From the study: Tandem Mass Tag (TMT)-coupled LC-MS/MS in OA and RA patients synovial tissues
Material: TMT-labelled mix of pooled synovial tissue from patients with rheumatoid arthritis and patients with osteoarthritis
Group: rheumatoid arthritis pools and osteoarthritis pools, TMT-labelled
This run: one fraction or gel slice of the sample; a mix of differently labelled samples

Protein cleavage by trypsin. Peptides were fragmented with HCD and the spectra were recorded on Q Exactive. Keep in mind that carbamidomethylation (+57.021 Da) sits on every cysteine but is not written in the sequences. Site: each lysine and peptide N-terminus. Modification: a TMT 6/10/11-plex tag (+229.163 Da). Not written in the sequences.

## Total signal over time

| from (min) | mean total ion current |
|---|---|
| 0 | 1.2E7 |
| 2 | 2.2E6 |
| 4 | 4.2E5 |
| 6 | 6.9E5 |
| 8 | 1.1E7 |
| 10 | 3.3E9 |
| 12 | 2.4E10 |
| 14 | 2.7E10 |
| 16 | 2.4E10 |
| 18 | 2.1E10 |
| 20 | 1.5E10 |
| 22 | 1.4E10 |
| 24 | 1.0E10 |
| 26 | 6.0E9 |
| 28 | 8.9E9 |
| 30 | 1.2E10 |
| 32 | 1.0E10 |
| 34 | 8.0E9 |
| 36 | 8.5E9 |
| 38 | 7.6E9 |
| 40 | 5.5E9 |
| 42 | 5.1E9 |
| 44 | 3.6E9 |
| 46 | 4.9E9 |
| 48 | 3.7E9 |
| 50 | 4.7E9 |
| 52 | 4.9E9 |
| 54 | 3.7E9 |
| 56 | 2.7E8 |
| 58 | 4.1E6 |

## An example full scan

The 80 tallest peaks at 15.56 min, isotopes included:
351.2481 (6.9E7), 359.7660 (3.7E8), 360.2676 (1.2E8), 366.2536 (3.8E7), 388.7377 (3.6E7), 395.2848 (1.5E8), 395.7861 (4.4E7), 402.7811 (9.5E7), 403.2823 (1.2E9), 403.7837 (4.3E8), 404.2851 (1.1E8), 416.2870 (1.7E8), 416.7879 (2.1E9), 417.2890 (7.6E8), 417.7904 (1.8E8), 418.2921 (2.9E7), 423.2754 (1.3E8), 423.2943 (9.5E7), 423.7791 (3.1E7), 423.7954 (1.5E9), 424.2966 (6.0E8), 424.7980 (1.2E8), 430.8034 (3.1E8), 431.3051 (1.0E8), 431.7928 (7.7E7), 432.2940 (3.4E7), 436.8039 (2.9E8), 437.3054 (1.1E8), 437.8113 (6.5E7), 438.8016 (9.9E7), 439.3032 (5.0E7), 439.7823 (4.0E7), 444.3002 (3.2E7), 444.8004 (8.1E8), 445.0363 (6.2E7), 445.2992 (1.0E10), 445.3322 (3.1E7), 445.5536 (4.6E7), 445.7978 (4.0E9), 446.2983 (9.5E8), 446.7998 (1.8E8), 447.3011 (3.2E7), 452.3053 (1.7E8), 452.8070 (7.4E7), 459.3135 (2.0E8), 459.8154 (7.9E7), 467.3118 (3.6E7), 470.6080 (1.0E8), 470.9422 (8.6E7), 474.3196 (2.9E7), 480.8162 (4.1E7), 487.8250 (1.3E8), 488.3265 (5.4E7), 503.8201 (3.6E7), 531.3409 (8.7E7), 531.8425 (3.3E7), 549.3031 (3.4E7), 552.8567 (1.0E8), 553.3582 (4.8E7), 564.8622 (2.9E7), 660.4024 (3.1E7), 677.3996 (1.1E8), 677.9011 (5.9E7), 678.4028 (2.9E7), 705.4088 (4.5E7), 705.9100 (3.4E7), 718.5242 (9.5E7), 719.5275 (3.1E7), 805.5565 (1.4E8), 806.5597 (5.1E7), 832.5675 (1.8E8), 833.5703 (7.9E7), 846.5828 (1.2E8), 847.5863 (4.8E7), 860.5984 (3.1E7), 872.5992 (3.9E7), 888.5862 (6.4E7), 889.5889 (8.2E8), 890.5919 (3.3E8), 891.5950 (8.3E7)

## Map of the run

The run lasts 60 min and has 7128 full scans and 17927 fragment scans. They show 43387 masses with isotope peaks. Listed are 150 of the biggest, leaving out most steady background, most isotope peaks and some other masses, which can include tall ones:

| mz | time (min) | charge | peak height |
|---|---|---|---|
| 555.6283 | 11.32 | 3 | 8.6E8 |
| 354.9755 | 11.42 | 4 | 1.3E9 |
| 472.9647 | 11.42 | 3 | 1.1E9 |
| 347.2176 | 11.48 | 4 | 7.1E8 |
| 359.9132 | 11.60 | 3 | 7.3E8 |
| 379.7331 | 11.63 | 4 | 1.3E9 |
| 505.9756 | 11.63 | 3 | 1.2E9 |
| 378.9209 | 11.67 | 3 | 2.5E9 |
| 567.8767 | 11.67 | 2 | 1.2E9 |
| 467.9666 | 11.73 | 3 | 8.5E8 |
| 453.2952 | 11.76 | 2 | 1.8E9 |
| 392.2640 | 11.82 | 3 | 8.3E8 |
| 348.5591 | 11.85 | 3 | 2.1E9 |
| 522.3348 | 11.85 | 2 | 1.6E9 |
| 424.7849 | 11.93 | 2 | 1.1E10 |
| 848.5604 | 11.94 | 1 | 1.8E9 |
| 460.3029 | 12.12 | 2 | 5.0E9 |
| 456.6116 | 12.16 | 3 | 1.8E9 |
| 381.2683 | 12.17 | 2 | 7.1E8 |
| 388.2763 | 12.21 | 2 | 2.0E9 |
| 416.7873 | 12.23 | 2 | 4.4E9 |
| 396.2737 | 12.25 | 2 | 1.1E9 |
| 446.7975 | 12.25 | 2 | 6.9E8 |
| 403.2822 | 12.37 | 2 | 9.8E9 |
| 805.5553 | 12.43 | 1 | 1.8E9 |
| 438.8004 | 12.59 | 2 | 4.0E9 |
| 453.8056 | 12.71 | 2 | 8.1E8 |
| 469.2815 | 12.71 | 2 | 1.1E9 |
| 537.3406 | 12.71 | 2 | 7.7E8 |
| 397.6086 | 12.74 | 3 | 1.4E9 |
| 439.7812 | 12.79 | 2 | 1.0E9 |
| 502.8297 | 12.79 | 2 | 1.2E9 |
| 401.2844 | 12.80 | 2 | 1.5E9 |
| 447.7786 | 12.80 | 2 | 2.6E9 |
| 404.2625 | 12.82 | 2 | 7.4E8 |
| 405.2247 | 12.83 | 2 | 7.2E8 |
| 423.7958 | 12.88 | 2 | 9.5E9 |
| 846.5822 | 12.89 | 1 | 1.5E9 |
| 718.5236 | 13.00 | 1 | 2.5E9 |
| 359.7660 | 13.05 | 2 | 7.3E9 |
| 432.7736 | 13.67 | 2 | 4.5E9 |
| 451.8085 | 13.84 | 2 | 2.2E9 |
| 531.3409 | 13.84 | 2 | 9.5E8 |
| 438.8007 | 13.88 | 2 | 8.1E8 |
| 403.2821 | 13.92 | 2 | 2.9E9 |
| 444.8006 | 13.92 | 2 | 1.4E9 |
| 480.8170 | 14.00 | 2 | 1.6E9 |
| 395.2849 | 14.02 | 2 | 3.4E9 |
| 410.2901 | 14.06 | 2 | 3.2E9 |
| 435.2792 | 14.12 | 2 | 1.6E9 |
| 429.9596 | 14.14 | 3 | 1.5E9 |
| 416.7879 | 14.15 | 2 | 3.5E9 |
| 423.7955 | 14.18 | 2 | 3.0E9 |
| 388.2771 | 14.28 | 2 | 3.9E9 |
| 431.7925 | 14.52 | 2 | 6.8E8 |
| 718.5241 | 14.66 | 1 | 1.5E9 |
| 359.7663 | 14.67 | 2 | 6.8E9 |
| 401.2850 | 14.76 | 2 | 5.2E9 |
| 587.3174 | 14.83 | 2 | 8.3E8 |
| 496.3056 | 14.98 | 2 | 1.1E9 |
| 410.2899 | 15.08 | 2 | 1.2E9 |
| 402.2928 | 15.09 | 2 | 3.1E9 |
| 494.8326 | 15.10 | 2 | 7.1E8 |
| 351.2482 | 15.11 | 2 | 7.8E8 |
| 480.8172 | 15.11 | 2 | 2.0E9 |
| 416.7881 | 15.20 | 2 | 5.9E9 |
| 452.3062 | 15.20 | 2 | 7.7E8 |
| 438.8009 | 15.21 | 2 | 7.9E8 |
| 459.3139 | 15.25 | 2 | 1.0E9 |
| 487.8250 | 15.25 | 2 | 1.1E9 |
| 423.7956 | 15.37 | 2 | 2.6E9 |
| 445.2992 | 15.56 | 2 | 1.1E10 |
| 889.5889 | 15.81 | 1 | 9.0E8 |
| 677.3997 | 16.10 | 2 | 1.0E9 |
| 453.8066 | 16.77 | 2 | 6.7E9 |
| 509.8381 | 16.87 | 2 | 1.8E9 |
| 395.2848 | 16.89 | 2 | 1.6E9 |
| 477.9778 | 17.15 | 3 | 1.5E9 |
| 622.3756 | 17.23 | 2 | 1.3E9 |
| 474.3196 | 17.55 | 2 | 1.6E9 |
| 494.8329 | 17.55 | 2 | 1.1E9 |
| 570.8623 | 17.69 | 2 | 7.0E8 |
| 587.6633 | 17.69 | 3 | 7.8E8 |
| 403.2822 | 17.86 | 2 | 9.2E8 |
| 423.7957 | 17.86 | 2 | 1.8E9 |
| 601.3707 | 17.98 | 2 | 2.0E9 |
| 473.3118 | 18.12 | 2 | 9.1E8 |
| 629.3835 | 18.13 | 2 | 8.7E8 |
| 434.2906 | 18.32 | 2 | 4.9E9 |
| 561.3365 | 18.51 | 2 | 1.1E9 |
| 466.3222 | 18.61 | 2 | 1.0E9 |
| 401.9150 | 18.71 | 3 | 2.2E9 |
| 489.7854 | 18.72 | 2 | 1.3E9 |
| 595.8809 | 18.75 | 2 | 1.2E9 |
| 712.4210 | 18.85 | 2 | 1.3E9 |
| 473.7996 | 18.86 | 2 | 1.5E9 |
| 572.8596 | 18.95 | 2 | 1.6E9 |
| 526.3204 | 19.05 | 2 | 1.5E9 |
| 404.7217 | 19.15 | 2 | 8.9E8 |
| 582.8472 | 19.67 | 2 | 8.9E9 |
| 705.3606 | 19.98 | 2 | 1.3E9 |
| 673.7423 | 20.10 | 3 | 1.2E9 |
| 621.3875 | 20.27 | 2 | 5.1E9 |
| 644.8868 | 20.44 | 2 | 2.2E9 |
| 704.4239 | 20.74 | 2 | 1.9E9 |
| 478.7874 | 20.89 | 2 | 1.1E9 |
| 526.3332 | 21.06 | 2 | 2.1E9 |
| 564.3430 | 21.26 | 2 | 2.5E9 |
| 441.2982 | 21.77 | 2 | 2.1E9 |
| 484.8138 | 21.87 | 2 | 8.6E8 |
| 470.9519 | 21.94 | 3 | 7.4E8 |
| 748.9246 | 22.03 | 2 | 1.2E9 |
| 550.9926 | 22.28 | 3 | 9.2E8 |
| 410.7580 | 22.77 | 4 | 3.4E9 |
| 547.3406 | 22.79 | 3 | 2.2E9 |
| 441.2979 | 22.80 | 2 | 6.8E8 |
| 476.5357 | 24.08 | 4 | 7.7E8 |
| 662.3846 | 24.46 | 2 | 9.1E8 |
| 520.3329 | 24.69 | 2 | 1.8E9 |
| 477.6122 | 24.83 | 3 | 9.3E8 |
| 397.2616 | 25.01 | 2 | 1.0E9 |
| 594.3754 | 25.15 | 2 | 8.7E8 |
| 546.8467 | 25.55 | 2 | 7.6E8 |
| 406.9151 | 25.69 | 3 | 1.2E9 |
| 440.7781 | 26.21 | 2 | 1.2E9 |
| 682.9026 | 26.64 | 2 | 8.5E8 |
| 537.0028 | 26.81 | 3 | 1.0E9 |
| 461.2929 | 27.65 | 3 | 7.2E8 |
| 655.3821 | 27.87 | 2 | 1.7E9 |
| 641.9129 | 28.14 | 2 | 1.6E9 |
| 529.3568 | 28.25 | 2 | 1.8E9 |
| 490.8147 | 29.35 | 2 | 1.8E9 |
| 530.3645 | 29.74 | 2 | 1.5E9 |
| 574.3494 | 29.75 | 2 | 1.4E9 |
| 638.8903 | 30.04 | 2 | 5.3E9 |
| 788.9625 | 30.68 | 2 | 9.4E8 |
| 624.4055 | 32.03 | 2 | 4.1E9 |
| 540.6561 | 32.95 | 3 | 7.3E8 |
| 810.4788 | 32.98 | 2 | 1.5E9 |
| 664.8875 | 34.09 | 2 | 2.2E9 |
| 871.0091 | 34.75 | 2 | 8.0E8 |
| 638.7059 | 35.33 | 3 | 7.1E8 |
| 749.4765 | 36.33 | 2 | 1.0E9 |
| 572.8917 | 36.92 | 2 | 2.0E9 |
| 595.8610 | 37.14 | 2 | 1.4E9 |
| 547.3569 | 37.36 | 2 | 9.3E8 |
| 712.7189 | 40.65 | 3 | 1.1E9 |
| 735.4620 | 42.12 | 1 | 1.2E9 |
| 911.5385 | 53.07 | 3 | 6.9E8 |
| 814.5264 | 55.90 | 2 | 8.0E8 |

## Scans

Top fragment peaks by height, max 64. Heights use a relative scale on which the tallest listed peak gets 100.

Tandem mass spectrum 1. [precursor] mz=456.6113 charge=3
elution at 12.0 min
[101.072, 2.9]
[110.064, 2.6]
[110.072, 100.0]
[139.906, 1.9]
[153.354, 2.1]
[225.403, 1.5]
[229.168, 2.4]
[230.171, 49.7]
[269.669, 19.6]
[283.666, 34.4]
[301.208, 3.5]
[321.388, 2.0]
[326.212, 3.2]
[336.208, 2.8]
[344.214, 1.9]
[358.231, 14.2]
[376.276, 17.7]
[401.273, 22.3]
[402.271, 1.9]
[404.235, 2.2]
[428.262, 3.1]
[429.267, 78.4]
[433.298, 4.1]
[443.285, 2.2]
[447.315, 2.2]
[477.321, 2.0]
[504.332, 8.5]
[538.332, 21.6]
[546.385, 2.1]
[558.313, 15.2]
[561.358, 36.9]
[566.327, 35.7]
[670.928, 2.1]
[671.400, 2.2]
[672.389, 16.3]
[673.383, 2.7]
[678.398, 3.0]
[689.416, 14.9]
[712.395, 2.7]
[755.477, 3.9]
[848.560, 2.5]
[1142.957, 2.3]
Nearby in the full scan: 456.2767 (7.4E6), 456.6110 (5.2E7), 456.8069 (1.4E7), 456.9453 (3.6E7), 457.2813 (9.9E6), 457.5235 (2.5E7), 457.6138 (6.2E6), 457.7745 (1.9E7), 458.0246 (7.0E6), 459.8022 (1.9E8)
Match: AGAHLQGGAK 99%
Protein: Glyceraldehyde-3-phosphate dehydrogenase (GAPDH, P04406)
Interpreted peaks:
Q immonium	101.07
H immonium	110.07
whole tag	230.17
b4 2+	283.67
b1	301.21
b2	358.23
y1	376.28
a3	401.27
b6 2+	404.24
b3	429.27
y2	447.32
y3	504.33
a4	538.33
y4	561.36
b4	566.33
y5-NH3	672.39
y5	689.42

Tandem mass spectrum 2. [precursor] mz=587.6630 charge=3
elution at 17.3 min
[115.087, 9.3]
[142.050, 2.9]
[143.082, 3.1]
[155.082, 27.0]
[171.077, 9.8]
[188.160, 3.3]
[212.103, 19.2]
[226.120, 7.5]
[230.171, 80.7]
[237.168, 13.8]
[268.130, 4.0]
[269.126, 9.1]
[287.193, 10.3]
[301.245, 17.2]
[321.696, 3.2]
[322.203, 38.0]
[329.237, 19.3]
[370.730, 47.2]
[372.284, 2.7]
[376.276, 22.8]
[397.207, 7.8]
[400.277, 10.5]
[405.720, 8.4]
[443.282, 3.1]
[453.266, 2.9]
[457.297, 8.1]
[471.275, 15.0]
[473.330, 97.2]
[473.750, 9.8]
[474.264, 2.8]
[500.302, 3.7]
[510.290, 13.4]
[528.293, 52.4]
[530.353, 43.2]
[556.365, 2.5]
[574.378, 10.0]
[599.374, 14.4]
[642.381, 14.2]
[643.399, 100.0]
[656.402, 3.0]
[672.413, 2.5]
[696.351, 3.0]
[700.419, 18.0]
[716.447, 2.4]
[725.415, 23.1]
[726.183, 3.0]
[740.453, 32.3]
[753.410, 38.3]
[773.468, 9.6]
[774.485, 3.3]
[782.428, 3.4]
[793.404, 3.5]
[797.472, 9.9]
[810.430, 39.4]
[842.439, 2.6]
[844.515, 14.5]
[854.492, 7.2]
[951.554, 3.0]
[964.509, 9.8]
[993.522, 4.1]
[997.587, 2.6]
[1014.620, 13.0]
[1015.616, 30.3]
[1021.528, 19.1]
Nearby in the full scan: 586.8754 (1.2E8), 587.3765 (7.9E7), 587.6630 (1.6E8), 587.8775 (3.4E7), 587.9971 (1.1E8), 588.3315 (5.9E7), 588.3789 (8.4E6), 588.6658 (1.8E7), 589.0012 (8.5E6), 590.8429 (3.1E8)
Match: GPSGPQGPGGPP[+15.9949]GPK 90%
Protein: Collagen alpha-1(I) chain (COL1A1, P02452)
Interpreted peaks:
int P[+15.9949]G-CO	143.08
int GP	155.08
int P[+15.9949]G	171.08
int GPG	212.10
int PQ	226.12
whole tag	230.17
y2 2+	237.17
int GPP[+15.9949]	268.13
int GPGG	269.13
b1	287.19
y4 2+	322.20
y5 2+	370.73
y1	376.28
a3	443.28
b3-H2O	453.27
b3	471.28
y2	473.33
a4	500.30
b4-H2O	510.29
b4	528.29
y3	530.35
y4	643.40
a6	725.42
y5	740.45
b6	753.41
b7-NH3	793.40
y6	797.47
b7	810.43
y7	854.49
y8	951.55
b9	964.51
b10	1021.53

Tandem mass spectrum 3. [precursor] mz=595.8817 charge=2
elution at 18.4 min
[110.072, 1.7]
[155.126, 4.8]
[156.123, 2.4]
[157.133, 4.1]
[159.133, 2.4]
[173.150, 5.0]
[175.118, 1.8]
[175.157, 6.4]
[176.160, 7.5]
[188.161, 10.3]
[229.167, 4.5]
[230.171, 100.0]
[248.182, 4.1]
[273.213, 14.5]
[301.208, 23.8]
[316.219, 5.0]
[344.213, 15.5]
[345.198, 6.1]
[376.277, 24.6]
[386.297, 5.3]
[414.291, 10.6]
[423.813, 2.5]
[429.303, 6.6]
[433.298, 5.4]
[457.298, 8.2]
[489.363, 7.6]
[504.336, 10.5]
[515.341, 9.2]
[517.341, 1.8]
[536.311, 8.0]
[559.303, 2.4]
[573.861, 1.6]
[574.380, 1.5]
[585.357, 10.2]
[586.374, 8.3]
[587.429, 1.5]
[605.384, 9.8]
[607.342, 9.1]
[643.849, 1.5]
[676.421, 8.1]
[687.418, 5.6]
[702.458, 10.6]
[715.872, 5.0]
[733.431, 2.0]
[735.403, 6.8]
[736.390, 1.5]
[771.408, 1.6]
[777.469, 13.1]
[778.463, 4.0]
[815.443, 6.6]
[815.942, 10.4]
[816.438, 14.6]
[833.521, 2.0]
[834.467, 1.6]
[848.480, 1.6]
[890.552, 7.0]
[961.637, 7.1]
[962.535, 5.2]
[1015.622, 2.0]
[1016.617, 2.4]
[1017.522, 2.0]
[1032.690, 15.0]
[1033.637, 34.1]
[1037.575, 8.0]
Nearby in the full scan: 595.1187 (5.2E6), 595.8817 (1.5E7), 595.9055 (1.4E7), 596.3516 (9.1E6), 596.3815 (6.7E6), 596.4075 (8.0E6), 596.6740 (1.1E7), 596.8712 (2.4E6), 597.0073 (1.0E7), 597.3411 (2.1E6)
Match: LATATGAK 55%; alternatively ALTATGAK 40%
Protein: WD repeat-containing protein 11 (WDR11, Q9BZH6), if the peptide is right
Interpreted peaks for the leading candidate:
whole tag	230.17
y1	376.28
a2	386.30
b2	414.29
y2-H2O	429.30
y3	504.34
b3	515.34
b4	586.37
y4	605.38
y5	676.42
y6	777.47

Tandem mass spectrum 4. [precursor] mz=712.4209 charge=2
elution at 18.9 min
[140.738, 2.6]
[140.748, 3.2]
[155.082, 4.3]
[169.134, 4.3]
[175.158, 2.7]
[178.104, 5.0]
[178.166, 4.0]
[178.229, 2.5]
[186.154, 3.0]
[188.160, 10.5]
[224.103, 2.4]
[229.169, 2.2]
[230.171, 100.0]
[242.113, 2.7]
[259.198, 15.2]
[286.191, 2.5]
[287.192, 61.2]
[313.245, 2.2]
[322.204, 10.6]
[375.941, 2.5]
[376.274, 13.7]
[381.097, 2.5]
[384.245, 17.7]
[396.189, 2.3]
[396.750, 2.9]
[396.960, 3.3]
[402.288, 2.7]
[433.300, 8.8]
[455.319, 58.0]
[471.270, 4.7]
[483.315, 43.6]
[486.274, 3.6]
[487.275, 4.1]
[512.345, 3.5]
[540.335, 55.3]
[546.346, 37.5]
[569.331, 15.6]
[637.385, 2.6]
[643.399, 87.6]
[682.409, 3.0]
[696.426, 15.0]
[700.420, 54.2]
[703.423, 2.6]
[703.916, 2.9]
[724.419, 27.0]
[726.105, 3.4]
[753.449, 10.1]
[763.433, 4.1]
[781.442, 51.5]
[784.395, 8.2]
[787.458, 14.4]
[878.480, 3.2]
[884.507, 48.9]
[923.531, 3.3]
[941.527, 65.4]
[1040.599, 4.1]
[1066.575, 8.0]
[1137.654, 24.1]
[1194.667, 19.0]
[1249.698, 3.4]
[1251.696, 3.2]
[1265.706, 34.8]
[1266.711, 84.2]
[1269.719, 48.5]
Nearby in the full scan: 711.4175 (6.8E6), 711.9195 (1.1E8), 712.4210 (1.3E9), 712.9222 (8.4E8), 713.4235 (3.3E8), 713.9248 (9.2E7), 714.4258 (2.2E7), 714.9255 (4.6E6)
Match: GPVGPSGPP[+15.9949]GK 90%
Protein: Collagen alpha-1(III) chain (COL3A1, P02461)
Interpreted peaks:
int GP	155.08
int GPS-H2O	224.10
whole tag	230.17
int GPS	242.11
a1	259.20
b1	287.19
y1	376.27
b2	384.25
y2	433.30
a3	455.32
y8 2+	471.27
b3	483.32
b4	540.34
y3	546.35
y10 2+	569.33
b5	637.39
y4	643.40
a6	696.43
y5	700.42
precursor-H2O 2+	703.42
precursor-NH3 2+	703.92
b6	724.42
a7	753.45
b7-H2O	763.43
b7	781.44
y6	787.46
y7	884.51
y8	941.53
y9	1040.60
y10	1137.65

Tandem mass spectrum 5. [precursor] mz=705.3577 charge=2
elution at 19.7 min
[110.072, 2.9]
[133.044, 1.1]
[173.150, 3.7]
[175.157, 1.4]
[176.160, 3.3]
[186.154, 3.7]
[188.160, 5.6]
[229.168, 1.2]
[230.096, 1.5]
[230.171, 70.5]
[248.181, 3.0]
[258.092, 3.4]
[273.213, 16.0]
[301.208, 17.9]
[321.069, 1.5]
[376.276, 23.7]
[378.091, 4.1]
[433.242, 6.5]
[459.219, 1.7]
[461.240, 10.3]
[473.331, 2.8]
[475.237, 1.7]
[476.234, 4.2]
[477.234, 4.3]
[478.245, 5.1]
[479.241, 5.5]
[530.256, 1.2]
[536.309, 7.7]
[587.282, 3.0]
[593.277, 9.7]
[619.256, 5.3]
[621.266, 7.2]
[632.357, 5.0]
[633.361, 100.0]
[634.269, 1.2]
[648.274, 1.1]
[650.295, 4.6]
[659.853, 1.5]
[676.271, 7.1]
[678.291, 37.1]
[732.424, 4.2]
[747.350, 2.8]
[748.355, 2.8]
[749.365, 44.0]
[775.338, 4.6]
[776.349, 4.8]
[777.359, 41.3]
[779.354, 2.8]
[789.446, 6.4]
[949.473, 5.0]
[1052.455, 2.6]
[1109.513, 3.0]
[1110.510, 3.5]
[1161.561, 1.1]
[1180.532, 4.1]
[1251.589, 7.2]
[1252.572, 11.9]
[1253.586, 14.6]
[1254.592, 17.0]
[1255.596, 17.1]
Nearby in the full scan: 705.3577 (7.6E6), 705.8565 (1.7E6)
Match: ACCGVPCK 99%
Protein: Collagen alpha-3(VI) chain (COL6A3, P12111)
Interpreted peaks:
C(cam) immonium	133.04
int PC-CO	230.10
whole tag	230.17
int PC	258.09
a1	273.21
b1	301.21
int CC	321.07
y1	376.28
int CCG	378.09
a2	433.24
b2	461.24
y6 2+	475.24
y2	536.31
a3	593.28
b3	621.27
y3	633.36
a4	650.30
b4	678.29
y4	732.42
a5	749.37
b5	777.36
y5	789.45
y6	949.47
y7	1109.51
y7 iso1	1110.51

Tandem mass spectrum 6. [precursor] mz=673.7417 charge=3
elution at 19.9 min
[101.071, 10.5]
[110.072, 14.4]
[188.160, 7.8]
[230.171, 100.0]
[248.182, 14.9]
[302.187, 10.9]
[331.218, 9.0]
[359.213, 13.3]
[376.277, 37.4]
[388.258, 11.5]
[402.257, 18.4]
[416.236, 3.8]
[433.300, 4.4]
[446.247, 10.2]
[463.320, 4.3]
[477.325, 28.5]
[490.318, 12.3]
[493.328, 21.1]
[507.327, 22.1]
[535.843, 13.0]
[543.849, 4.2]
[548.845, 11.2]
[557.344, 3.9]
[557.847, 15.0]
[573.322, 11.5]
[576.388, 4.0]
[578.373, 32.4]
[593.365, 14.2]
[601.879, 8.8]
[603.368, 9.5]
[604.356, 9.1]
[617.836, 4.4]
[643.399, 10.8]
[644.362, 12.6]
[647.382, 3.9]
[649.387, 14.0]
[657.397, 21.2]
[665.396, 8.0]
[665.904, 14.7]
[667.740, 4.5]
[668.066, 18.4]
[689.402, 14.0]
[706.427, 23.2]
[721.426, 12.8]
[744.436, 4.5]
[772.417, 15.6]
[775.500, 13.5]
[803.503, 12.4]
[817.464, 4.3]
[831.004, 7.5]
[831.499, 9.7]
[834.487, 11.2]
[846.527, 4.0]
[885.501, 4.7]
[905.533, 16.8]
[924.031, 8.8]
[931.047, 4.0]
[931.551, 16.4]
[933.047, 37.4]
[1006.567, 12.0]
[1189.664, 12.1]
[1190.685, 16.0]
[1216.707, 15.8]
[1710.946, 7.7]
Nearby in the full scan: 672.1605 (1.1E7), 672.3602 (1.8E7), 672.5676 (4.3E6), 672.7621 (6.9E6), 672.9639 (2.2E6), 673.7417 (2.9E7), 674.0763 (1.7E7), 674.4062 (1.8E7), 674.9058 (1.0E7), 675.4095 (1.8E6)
Match: ESKPLTAQQTTK 99%
Protein: Fibronectin (FN1, P02751)
Interpreted peaks:
Q immonium	101.07
whole tag	230.17
a1	331.22
b1	359.21
y1	376.28
b3 2+	402.26
b2	446.25
y2	477.33
b5 2+	507.33
b6-H2O 2+	548.85
b6 2+	557.85
y3	578.37
b7 2+	593.37
b8 2+	657.40
precursor-H2O 3+	667.74
precursor-NH3 3+	668.07
y4-NH3	689.40
y4	706.43
b9 2+	721.43
a3	775.50
b3	803.50
y5-NH3	817.46
y11 2+	831.00
y11 2+ iso1	831.50
y5	834.49
y6	905.53
y7	1006.57
y9	1216.71
Another precursor seems to contribute: GNTAAQLSK, 2+, precursor 674.41. Ions: b4 573.32, y3 576.39, b5 644.36, b6 772.42, y6 846.53, b7 885.50

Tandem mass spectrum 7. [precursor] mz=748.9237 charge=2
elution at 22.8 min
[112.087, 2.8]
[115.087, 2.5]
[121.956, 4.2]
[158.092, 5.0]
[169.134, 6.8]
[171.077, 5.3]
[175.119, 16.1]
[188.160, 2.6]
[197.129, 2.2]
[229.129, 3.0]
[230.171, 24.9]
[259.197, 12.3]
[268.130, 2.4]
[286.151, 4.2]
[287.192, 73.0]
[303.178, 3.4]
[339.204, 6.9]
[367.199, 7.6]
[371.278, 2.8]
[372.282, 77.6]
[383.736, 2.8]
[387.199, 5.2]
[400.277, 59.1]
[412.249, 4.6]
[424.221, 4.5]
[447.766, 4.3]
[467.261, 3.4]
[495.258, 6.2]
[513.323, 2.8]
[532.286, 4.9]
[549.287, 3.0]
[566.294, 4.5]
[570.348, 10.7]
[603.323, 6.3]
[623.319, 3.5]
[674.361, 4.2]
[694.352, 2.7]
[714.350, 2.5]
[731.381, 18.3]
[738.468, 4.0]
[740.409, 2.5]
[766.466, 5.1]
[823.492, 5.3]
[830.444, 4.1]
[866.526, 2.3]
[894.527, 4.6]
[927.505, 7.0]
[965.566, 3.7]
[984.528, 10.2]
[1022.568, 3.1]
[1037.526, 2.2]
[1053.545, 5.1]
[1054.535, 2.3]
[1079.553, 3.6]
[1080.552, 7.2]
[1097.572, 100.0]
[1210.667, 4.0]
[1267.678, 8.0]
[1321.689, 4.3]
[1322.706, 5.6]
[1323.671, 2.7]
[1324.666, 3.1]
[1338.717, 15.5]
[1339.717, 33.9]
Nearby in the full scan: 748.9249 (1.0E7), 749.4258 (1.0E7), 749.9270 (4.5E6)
Match: GIP[+15.9949]GPVGAAGATGAR 90%
Protein: Collagen alpha-2(I) chain (COL1A2, P08123)
Interpreted peaks:
R-NH3 immonium	112.09
y1-NH3	158.09
int PV-CO	169.13
int P[+15.9949]G	171.08
y1	175.12
int PV	197.13
y2-NH3	229.13
whole tag	230.17
a1	259.20
int P[+15.9949]GP	268.13
y3-NH3	286.15
b1	287.19
y3	303.18
int P[+15.9949]GPV	367.20
a2	372.28
y4-NH3	387.20
b2	400.28
int P[+15.9949]GPVG	424.22
int P[+15.9949]GPVGA	495.26
b3	513.32
y6	532.29
y13 2+	549.29
b4	570.35
y7	603.32
y8	674.36
y9-NH3	714.35
y9	731.38
a6	738.47
precursor-NH3 2+	740.41
b6	766.47
b7	823.49
y10	830.44
b8	894.53
y11	927.51
b9	965.57
y12	984.53
y13-H2O	1079.55
y13-NH3	1080.55
y13	1097.57
y14	1210.67

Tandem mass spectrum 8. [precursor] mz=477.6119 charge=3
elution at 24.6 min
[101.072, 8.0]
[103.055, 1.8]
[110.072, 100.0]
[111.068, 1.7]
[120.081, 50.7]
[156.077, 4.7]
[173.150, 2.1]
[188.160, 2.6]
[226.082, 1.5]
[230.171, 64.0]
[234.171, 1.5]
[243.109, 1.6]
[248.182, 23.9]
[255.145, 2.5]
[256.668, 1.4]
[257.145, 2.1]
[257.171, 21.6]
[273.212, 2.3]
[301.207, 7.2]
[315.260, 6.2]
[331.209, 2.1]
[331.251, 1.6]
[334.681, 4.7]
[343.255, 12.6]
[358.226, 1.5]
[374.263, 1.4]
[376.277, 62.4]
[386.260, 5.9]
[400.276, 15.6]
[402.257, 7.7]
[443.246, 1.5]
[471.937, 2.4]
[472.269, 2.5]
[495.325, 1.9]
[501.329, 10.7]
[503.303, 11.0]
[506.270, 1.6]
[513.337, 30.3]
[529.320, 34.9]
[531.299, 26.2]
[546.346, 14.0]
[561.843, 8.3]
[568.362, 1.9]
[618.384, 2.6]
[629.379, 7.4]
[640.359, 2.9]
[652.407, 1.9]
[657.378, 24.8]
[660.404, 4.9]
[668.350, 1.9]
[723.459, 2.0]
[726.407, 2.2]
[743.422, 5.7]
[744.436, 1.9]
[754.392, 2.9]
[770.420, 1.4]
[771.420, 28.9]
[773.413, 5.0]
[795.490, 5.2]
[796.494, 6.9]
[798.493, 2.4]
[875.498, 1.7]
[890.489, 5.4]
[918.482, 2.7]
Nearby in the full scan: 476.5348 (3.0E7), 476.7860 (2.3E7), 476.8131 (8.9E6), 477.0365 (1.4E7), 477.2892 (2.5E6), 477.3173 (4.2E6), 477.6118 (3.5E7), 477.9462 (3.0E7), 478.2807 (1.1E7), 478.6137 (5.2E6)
Match: LGEQNFHK 99%
Protein: Collagen alpha-2(VI) chain (COL6A2, P12110)
Interpreted peaks:
Q immonium	101.07
H immonium	110.07
F immonium	120.08
whole tag	230.17
int QN	243.11
y2 2+	257.17
a1	315.26
b1	343.26
y1	376.28
b2	400.28
y5-NH3 2+	443.25
precursor-NH3 3+	471.94
precursor-NH3 3+ iso1	472.27
y2-H2O	495.33
a3	501.33
y2	513.34
b3	529.32
a4	629.38
b4	657.38
y3	660.40
a5	743.42
b5-NH3	754.39
b5	771.42
a6	890.49
b6	918.48

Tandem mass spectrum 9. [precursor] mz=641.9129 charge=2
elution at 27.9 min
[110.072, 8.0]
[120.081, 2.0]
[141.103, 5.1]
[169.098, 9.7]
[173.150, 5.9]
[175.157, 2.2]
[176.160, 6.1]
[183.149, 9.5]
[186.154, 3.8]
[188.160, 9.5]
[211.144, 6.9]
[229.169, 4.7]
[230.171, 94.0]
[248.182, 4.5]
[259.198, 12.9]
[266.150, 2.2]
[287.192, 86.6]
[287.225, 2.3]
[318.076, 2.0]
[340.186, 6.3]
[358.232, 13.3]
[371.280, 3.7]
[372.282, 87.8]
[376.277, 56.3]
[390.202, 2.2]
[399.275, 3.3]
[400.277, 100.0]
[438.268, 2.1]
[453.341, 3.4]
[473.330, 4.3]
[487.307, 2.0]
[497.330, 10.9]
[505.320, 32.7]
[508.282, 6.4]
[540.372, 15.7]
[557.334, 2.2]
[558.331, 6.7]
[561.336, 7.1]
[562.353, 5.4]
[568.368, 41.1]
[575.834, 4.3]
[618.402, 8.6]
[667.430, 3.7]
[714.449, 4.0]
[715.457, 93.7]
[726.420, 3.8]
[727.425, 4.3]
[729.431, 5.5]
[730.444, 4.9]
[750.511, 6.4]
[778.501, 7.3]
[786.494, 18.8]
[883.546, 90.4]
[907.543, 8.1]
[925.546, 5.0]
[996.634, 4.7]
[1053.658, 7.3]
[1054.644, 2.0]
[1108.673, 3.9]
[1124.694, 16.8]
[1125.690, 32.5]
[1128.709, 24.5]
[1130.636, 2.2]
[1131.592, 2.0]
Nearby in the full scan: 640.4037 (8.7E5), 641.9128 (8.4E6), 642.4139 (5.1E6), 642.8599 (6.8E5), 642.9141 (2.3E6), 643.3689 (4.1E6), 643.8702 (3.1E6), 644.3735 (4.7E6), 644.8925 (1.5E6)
Match: GLPAPIEK 95%
Protein: Immunoglobulin heavy constant gamma 2 (IGHG2, P01859) (or a close relative)
Interpreted peaks:
int PA-CO	141.10
int PA	169.10
int LP-CO	183.15
int LP	211.14
whole tag	230.17
a1	259.20
int PAP	266.15
b1	287.19
int PIE	340.19
y4 2+	358.23
a2	372.28
y1	376.28
b2	400.28
y2-H2O	487.31
b3	497.33
y2	505.32
a4	540.37
b4	568.37
y3	618.40
y4	715.46
a6	750.51
b6	778.50
y5	786.49
y6	883.55
b7	907.54
y7	996.63

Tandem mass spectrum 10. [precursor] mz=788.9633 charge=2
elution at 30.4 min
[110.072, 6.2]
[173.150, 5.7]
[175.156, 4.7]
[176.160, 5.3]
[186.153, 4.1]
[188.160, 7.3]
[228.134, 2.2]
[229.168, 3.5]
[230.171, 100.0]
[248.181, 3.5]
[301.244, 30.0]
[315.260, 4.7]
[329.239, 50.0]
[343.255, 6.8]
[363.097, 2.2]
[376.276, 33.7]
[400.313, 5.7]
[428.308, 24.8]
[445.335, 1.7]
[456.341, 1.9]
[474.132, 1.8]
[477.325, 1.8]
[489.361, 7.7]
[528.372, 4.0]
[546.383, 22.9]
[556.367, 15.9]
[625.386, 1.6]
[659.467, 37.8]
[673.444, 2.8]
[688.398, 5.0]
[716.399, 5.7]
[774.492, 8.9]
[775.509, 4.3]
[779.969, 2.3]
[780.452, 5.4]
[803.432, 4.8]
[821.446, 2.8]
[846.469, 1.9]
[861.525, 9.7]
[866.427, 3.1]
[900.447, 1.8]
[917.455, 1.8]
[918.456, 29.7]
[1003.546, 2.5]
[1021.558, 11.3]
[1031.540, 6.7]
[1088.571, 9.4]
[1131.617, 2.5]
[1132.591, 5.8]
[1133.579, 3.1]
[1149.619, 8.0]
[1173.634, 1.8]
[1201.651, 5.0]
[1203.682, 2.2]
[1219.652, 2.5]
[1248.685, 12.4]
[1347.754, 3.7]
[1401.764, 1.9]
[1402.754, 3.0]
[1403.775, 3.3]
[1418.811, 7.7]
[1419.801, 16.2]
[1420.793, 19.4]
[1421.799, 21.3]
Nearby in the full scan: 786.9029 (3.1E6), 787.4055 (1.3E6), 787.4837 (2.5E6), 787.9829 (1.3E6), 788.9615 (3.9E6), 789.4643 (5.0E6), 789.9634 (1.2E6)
Match: VVQCSDLGLK 99%
Protein: Biglycan (BGN, P21810)
Interpreted peaks:
int VQ	228.13
whole tag	230.17
a1	301.24
b1	329.24
int CSD	363.10
y1	376.28
a2	400.31
b2	428.31
y2	489.36
a3	528.37
y3	546.38
b3	556.37
y4	659.47
a4	688.40
b4	716.40
y5	774.49
precursor-NH3 2+	780.45
b5	803.43
y6	861.53
b6-H2O	900.45
b6	918.46
y7-H2O	1003.55
y7	1021.56
b7	1031.54
b8	1088.57
y8-NH3	1132.59
y8	1149.62
b9	1201.65
y9	1248.69

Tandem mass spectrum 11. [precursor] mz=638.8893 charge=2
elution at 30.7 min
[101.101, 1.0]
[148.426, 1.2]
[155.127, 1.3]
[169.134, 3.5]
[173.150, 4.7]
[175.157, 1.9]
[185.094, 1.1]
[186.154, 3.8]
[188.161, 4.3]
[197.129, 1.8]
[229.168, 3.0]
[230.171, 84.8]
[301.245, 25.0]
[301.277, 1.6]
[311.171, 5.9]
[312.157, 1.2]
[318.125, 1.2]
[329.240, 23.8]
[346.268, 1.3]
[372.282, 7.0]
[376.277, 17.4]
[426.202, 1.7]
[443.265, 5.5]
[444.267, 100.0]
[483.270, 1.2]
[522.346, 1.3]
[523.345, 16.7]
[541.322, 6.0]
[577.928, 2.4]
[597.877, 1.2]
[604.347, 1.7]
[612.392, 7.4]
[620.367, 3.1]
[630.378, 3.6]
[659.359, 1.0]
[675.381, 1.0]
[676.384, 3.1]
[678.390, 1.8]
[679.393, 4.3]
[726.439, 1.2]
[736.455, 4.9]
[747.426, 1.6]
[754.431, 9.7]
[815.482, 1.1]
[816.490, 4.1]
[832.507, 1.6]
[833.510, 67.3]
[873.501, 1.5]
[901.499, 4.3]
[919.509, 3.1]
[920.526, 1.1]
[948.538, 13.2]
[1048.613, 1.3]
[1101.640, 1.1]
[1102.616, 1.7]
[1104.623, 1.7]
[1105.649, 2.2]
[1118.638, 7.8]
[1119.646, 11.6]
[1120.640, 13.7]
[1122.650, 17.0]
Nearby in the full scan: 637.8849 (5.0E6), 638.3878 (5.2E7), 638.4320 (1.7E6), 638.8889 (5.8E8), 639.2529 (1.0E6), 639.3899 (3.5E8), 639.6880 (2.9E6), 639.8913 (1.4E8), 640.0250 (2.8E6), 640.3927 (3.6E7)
Match: VDPVNFK 95%
Protein: Hemoglobin subunit alpha (HBA1, P69905) (or a close relative)
Interpreted peaks:
int PV-CO	169.13
int PV	197.13
whole tag	230.17
a1	301.25
int PVN	311.17
int DPV	312.16
b1	329.24
y1	376.28
int DPVN	426.20
b2	444.27
y2	523.35
b3	541.32
y3-NH3	620.37
precursor-NH3 2+	630.38
a5	726.44
y4	736.46
b5	754.43
y5-NH3	816.49
y5	833.51
a6	873.50
b6	901.50
y6	948.54

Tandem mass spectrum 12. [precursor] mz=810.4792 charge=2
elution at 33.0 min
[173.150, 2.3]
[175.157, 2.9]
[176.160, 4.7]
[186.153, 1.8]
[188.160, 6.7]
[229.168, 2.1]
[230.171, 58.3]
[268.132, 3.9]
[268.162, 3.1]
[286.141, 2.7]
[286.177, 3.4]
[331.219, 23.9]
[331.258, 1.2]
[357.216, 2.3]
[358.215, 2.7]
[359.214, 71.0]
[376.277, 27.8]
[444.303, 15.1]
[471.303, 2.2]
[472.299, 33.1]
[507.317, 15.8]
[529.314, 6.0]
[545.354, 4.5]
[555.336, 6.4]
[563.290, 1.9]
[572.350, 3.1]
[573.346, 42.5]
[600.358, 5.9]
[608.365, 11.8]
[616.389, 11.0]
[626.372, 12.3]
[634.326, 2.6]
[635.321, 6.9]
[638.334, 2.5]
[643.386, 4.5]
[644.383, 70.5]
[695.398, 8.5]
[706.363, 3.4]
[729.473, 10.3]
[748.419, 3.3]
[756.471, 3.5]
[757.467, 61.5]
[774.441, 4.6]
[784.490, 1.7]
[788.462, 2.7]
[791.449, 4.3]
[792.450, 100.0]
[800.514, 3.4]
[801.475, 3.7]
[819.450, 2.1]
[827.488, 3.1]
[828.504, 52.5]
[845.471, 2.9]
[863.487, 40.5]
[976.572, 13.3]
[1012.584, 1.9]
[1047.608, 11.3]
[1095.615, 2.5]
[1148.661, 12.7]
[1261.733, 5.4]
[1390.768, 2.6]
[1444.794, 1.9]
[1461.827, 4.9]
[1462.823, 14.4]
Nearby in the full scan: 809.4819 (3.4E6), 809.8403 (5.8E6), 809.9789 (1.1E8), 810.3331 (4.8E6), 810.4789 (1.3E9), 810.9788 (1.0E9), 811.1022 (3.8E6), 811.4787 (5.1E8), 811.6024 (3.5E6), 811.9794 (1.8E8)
Match: EITALAPSTMK 99%
Protein: Actin, cytoplasmic 2 (ACTG1, P63261) (or a close relative)
Interpreted peaks:
whole tag	230.17
int PST-H2O	268.13
int PST	286.14
int ITA	286.18
a1	331.22
int TALA	357.22
b1	359.21
y1	376.28
a2	444.30
b2	472.30
y2	507.32
a3	545.35
b3-H2O	555.34
b3	573.35
y3	608.37
a4	616.39
b4-H2O	626.37
b4	644.38
y4	695.40
a5	729.47
b5	757.47
y5-H2O	774.44
y5	792.45
a6	800.51
precursor-H2O 2+	801.48
b6	828.50
y6-H2O	845.47
y6	863.49
y7	976.57
b8	1012.58
y8	1047.61
y9	1148.66
y10	1261.73

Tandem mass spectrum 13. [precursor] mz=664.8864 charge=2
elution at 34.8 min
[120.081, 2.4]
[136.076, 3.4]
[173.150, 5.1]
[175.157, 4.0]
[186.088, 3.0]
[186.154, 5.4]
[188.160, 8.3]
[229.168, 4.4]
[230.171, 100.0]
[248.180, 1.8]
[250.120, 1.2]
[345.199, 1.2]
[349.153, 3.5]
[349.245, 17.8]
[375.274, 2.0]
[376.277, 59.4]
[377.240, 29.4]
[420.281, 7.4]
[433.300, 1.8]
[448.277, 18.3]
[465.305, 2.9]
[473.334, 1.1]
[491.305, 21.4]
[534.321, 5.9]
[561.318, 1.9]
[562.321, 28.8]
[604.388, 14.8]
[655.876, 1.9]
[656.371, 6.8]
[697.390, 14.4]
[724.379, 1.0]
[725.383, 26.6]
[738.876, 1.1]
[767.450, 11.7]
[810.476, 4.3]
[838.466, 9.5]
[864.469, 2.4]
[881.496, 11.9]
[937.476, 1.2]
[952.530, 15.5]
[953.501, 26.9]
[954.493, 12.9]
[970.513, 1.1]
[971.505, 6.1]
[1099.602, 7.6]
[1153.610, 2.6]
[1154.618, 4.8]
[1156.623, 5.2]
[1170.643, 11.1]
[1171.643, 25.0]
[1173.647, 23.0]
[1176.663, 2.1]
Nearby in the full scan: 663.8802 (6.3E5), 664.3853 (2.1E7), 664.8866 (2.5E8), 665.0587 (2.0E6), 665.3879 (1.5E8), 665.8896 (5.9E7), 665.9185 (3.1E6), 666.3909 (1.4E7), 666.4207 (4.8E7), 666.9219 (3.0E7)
Match: FANYIDK 99%
Protein: Vimentin (VIM, P08670)
Interpreted peaks:
F immonium	120.08
Y immonium	136.08
int AN	186.09
whole tag	230.17
int ANY	349.15
a1	349.25
y1	376.28
b1	377.24
a2	420.28
b2	448.28
y2	491.31
a3	534.32
b3	562.32
y3	604.39
precursor-H2O 2+	655.88
precursor-NH3 2+	656.37
a4	697.39
b4	725.38
y4	767.45
a5	810.48
b5	838.47
y5-NH3	864.47
y5	881.50
y6	952.53
b6	953.50

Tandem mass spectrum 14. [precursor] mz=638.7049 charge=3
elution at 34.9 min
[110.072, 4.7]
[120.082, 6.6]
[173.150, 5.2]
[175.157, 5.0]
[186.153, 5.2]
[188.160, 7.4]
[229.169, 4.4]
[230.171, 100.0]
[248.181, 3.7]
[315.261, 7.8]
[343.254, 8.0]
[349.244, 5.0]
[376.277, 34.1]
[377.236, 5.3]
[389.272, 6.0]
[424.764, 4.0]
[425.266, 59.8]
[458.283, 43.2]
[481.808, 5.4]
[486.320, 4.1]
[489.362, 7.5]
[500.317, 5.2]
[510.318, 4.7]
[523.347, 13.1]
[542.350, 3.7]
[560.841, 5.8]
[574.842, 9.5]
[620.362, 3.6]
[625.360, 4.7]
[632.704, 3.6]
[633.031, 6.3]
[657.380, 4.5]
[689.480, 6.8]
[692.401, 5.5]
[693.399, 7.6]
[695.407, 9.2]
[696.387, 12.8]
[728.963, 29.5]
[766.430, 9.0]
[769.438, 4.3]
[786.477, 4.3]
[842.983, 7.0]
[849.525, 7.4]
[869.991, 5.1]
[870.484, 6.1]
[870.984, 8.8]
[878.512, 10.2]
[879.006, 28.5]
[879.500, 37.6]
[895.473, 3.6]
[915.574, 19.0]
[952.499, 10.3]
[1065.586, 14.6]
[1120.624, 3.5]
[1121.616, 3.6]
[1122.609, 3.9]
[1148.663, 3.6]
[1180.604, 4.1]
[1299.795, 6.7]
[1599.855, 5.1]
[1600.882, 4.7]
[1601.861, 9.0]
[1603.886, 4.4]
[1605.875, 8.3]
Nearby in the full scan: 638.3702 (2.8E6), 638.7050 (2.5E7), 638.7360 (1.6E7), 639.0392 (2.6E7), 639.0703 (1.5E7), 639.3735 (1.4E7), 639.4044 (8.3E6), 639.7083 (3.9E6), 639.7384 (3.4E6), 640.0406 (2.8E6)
Match: FKDLGEENFK 99%
Protein: Albumin (ALB, P02768)
Interpreted peaks:
F immonium	120.08
whole tag	230.17
a1	349.24
y1	376.28
b1	377.24
b3 2+	425.27
b4 2+	481.81
b5 2+	510.32
y2	523.35
b6 2+	574.84
y3-NH3	620.36
precursor-H2O 3+	632.70
precursor-NH3 3+	633.03
b8 2+	696.39
y4	766.43
y9 2+	769.44
b3	849.53
y5	895.47
y6	952.50
y7	1065.59
b6	1148.66
y8	1180.60

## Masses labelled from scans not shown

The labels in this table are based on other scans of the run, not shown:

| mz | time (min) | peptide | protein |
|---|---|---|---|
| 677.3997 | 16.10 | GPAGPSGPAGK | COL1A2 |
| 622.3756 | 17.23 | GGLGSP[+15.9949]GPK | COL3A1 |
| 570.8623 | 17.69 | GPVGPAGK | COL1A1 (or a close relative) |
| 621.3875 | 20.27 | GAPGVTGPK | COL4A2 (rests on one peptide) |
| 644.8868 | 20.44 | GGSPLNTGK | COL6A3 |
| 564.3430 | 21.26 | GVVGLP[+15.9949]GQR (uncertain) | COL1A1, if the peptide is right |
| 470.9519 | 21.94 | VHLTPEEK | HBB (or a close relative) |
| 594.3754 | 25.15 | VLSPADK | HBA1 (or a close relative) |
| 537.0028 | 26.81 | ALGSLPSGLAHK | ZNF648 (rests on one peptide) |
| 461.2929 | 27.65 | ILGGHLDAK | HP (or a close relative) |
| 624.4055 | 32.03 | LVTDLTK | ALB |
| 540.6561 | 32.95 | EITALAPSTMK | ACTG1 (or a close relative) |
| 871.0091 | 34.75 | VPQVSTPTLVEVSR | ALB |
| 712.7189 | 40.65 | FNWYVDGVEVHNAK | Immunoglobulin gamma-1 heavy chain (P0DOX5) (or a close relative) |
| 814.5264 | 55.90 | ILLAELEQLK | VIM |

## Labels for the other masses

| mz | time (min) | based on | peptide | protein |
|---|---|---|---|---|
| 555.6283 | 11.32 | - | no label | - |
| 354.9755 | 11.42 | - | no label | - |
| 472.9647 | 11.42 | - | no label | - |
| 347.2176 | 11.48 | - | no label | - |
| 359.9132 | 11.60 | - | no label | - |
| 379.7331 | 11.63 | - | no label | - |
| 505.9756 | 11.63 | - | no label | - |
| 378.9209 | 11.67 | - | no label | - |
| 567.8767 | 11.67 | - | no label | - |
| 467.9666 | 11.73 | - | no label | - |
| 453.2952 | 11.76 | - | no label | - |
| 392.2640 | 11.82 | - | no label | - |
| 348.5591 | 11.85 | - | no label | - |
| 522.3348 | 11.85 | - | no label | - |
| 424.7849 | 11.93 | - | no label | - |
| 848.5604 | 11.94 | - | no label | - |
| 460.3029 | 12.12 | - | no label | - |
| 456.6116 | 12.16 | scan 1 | AGAHLQGGAK | GAPDH |
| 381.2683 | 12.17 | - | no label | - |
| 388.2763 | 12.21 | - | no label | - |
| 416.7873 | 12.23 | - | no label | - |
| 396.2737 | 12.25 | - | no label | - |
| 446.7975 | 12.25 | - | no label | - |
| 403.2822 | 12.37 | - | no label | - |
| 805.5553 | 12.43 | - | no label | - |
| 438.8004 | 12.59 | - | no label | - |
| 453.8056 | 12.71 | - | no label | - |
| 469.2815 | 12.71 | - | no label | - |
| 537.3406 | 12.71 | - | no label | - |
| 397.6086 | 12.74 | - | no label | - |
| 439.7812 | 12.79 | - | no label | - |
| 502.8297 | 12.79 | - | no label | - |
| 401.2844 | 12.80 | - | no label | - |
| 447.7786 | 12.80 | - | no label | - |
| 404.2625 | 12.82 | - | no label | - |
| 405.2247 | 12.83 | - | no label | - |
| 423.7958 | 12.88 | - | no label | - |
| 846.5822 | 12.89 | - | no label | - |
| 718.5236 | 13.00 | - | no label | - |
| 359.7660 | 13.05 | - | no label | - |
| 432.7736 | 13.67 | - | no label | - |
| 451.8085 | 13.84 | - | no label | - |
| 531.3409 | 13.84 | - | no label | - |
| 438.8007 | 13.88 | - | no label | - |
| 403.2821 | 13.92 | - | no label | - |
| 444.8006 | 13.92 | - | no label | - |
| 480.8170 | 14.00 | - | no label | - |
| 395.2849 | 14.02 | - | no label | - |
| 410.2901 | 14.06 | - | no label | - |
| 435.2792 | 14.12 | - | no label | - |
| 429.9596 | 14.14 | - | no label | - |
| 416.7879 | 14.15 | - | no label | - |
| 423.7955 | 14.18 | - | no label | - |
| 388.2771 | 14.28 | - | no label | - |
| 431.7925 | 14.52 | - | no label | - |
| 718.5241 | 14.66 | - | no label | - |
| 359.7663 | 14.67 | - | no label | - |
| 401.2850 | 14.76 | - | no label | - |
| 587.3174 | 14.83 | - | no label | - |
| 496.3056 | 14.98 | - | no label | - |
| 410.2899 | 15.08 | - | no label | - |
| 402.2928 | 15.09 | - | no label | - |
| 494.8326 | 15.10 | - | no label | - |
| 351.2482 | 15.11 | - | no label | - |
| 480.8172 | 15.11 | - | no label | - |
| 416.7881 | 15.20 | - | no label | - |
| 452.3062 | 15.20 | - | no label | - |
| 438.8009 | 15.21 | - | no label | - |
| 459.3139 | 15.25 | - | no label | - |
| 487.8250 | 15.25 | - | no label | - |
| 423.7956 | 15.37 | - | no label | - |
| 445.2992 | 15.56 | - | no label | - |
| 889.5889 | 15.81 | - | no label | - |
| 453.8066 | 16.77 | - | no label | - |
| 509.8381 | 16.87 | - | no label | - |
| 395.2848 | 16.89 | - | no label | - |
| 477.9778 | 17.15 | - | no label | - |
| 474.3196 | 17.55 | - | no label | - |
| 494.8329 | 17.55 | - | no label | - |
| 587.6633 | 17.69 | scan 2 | GPSGPQGPGGPP[+15.9949]GPK | COL1A1 |
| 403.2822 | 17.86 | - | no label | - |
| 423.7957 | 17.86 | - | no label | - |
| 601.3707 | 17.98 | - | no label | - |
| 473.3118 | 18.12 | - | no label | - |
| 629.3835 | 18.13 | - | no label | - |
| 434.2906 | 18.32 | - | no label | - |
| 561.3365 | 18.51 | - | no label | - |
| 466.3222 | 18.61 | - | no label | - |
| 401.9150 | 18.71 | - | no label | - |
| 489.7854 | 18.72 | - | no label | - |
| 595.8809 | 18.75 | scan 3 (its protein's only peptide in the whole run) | LATATGAK (uncertain) | WDR11, if the peptide is right (rests on one peptide) |
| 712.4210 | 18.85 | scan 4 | GPVGPSGPP[+15.9949]GK | COL3A1 |
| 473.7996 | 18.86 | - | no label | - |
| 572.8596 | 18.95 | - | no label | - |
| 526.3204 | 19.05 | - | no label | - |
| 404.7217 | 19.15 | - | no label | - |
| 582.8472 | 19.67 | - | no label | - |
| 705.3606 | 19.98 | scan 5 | ACCGVPCK | COL6A3 |
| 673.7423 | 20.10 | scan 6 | ESKPLTAQQTTK | FN1 |
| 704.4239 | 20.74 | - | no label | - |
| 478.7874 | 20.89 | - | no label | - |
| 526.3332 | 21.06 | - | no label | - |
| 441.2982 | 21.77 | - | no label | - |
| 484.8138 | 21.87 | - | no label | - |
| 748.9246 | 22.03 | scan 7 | GIP[+15.9949]GPVGAAGATGAR | COL1A2 |
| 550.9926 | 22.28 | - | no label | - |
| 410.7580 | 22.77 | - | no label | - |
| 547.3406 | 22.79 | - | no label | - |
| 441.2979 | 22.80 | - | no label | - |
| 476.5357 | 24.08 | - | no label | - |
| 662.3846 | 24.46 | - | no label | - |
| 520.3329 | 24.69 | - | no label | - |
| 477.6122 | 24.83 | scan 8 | LGEQNFHK | COL6A2 |
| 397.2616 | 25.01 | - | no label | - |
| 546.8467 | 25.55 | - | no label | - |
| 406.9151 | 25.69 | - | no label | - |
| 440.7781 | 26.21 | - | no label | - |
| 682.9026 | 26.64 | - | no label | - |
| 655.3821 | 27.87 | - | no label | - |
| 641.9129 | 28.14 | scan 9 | GLPAPIEK | IGHG2 (or a close relative) |
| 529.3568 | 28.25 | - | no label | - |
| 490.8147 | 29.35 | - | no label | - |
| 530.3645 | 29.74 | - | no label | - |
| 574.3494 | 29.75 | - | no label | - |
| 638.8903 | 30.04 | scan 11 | VDPVNFK | HBA1 (or a close relative) |
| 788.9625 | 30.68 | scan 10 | VVQCSDLGLK | BGN |
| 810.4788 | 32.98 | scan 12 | EITALAPSTMK | ACTG1 (or a close relative) |
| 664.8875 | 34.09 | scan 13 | FANYIDK | VIM |
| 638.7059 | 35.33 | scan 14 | FKDLGEENFK | ALB |
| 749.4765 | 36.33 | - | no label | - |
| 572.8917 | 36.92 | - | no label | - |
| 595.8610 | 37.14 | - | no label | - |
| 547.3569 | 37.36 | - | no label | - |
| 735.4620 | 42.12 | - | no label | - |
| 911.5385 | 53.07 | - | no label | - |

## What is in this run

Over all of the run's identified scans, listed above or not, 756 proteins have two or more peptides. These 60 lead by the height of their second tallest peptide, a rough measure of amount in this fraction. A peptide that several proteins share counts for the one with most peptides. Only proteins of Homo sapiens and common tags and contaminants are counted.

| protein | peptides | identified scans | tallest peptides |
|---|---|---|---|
| Albumin (ALB, P02768) | 45 | 127 | 4.1E9 2.8E9 8.0E8 |
| Collagen alpha-3(VI) chain (COL6A3, P12111) | 49 | 78 | 2.2E9 1.3E9 6.8E8 |
| Collagen alpha-1(III) chain (COL3A1, P02461) | 8 | 13 | 1.3E9 1.3E9 9.4E7 |
| Immunoglobulin gamma-1 heavy chain (P0DOX5) | 12 | 36 | 1.6E9 1.1E9 2.8E8 |
| Collagen alpha-2(I) chain (COL1A2, P08123) | 17 | 30 | 1.2E9 1.0E9 8.3E8 |
| Actin, cytoplasmic 2 (ACTG1, P63261) (or a close relative) | 16 | 52 | 1.5E9 9.0E8 1.4E8 |
| Hemoglobin subunit alpha (HBA1, P69905) | 8 | 21 | 5.3E9 8.7E8 1.4E8 |
| Vimentin (VIM, P08670) | 21 | 41 | 2.2E9 8.0E8 2.8E8 |
| Collagen alpha-1(I) chain (COL1A1, P02452) | 18 | 33 | 2.5E9 7.8E8 7.0E8 |
| Hemoglobin subunit beta (HBB, P68871) | 12 | 56 | 7.4E8 6.5E8 6.1E8 |
| Fibronectin (FN1, P02751) | 33 | 53 | 1.2E9 5.5E8 3.4E8 |
| Biglycan (BGN, P21810) | 7 | 22 | 9.4E8 5.4E8 1.1E8 |
| Collagen alpha-2(VI) chain (COL6A2, P12110) | 14 | 21 | 9.3E8 4.9E8 8.1E7 |
| Fibrinogen beta chain (FGB, P02675) | 8 | 18 | 5.4E8 4.5E8 2.4E8 |
| Immunoglobulin heavy constant gamma 2 (IGHG2, P01859) (or a close relative) | 8 | 14 | 1.6E9 4.2E8 1.2E8 |
| Collagen alpha-1(VI) chain (COL6A1, P12109) | 10 | 22 | 5.3E8 4.1E8 3.4E8 |
| Glyceraldehyde-3-phosphate dehydrogenase (GAPDH, P04406) | 10 | 18 | 1.8E9 4.0E8 3.6E8 |
| Tubulin alpha-1B chain (TUBA1B, P68363) (or a close relative) | 8 | 11 | 5.0E8 3.7E8 2.0E7 |
| Lumican (LUM, P51884) | 11 | 27 | 4.1E8 3.2E8 4.7E7 |
| Alpha-1-antitrypsin (SERPINA1, P01009) | 8 | 17 | 3.7E8 3.2E8 2.2E8 |
| Fibrinogen alpha chain (FGA, P02671) | 7 | 16 | 3.8E8 2.9E8 2.8E8 |
| Vitamin D-binding protein (GC, P02774) | 3 | 4 | 4.4E8 2.9E8 1.8E8 |
| Fibrinogen gamma chain (FGG, P02679) | 16 | 28 | 4.0E8 2.8E8 2.1E8 |
| Transforming growth factor-beta-induced protein ig-h3 (TGFBI, Q15582) | 10 | 15 | 4.4E8 2.8E8 1.3E8 |
| Prolargin (PRELP, P51888) | 8 | 12 | 3.3E8 2.8E8 8.6E7 |
| Serotransferrin (TF, P02787) | 20 | 30 | 3.1E8 2.7E8 1.4E8 |
| Alpha-enolase (ENO1, P06733) | 6 | 22 | 4.1E8 2.5E8 1.7E8 |
| Neuroblast differentiation-associated protein AHNAK (AHNAK, Q09666) | 45 | 70 | 2.7E8 2.4E8 1.1E8 |
| Complement C3 (C3, P01024) | 20 | 28 | 5.8E8 2.4E8 1.9E8 |
| Prelamin-A/C (LMNA, P02545) | 9 | 13 | 6.3E8 2.3E8 1.0E8 |
| Moesin (MSN, P26038) | 8 | 12 | 2.9E8 2.2E8 5.1E7 |
| Annexin A2 (ANXA2, P07355) | 8 | 21 | 5.5E8 1.9E8 1.7E8 |
| Tubulin beta chain (TUBB, P07437) | 6 | 12 | 1.9E8 1.9E8 2.3E7 |
| Immunoglobulin heavy constant alpha 1 (IGHA1, P01876) | 10 | 17 | 5.4E8 1.8E8 5.4E7 |
| Annexin A5 (ANXA5, P08758) | 4 | 6 | 2.4E8 1.8E8 2.3E7 |
| Apolipoprotein A-I (APOA1, P02647) | 8 | 13 | 2.6E8 1.7E8 3.7E7 |
| Myosin-9 (MYH9, P35579) | 24 | 32 | 2.0E8 1.6E8 1.1E8 |
| Protein disulfide-isomerase A3 (PDIA3, P30101) | 6 | 9 | 2.9E8 1.6E8 8.0E7 |
| Immunoglobulin kappa light chain (P0DOX7) (or a close relative) | 5 | 49 | 3.5E8 1.5E8 1.1E8 |
| Heat shock cognate 71 kDa protein (HSPA8, P11142) | 12 | 18 | 4.6E8 1.5E8 7.4E7 |
| Asporin (ASPN, Q9BXN1) | 9 | 15 | 1.6E8 1.5E8 1.2E8 |
| Protein disulfide-isomerase (P4HB, P07237) | 4 | 5 | 1.7E8 1.5E8 6.9E7 |
| Proteoglycan 4 (PRG4, Q92954) | 9 | 15 | 1.4E8 1.4E8 9.5E7 |
| Basement membrane-specific heparan sulfate proteoglycan core protein (HSPG2, P98160) | 15 | 16 | 1.8E8 1.3E8 4.5E7 |
| Histone H1.4 (H1-4, P10412) | 4 | 9 | 1.3E9 1.3E8 2.6E7 |
| Triosephosphate isomerase (TPI1, P60174) | 5 | 7 | 1.8E8 1.3E8 2.9E7 |
| Myosin-1 (MYH1, P12882) | 19 | 29 | 3.0E8 1.2E8 1.0E8 |
| Fibrillin-1 (FBN1, P35555) | 18 | 20 | 1.9E8 1.2E8 9.4E7 |
| Collagen alpha-1(XIV) chain (COL14A1, Q05707) | 10 | 18 | 1.5E8 1.2E8 8.0E7 |
| Tenascin-X (TNXB, P22105) | 10 | 14 | 1.6E8 1.2E8 1.6E7 |
| Haptoglobin (HP, P00738) | 7 | 13 | 7.2E8 1.2E8 1.7E7 |
| Tenascin (TNC, P24821) | 14 | 16 | 3.4E8 1.1E8 1.0E8 |
| Myosin-7 (MYH7, P12883) | 9 | 10 | 1.8E8 1.1E8 5.7E7 |
| Peroxiredoxin-1 (PRDX1, Q06830) | 5 | 8 | 2.4E8 1.1E8 7.3E7 |
| Elongation factor 2 (EEF2, P13639) | 14 | 22 | 1.8E8 1.0E8 9.6E7 |
| Plectin (PLEC, Q15149) | 20 | 27 | 1.6E8 9.6E7 9.0E7 |
| Prosaposin (PSAP, P07602) | 6 | 10 | 2.9E8 9.6E7 6.3E6 |
| Heat shock 70 kDa protein 1A (HSPA1A, P0DMV8) | 13 | 16 | 3.5E8 9.5E7 6.9E7 |
| Collagen alpha-2(V) chain (COL5A2, P05997) | 5 | 7 | 1.1E8 9.0E7 7.2E7 |
| Decorin (DCN, P07585) | 8 | 10 | 3.8E8 8.6E7 5.1E7 |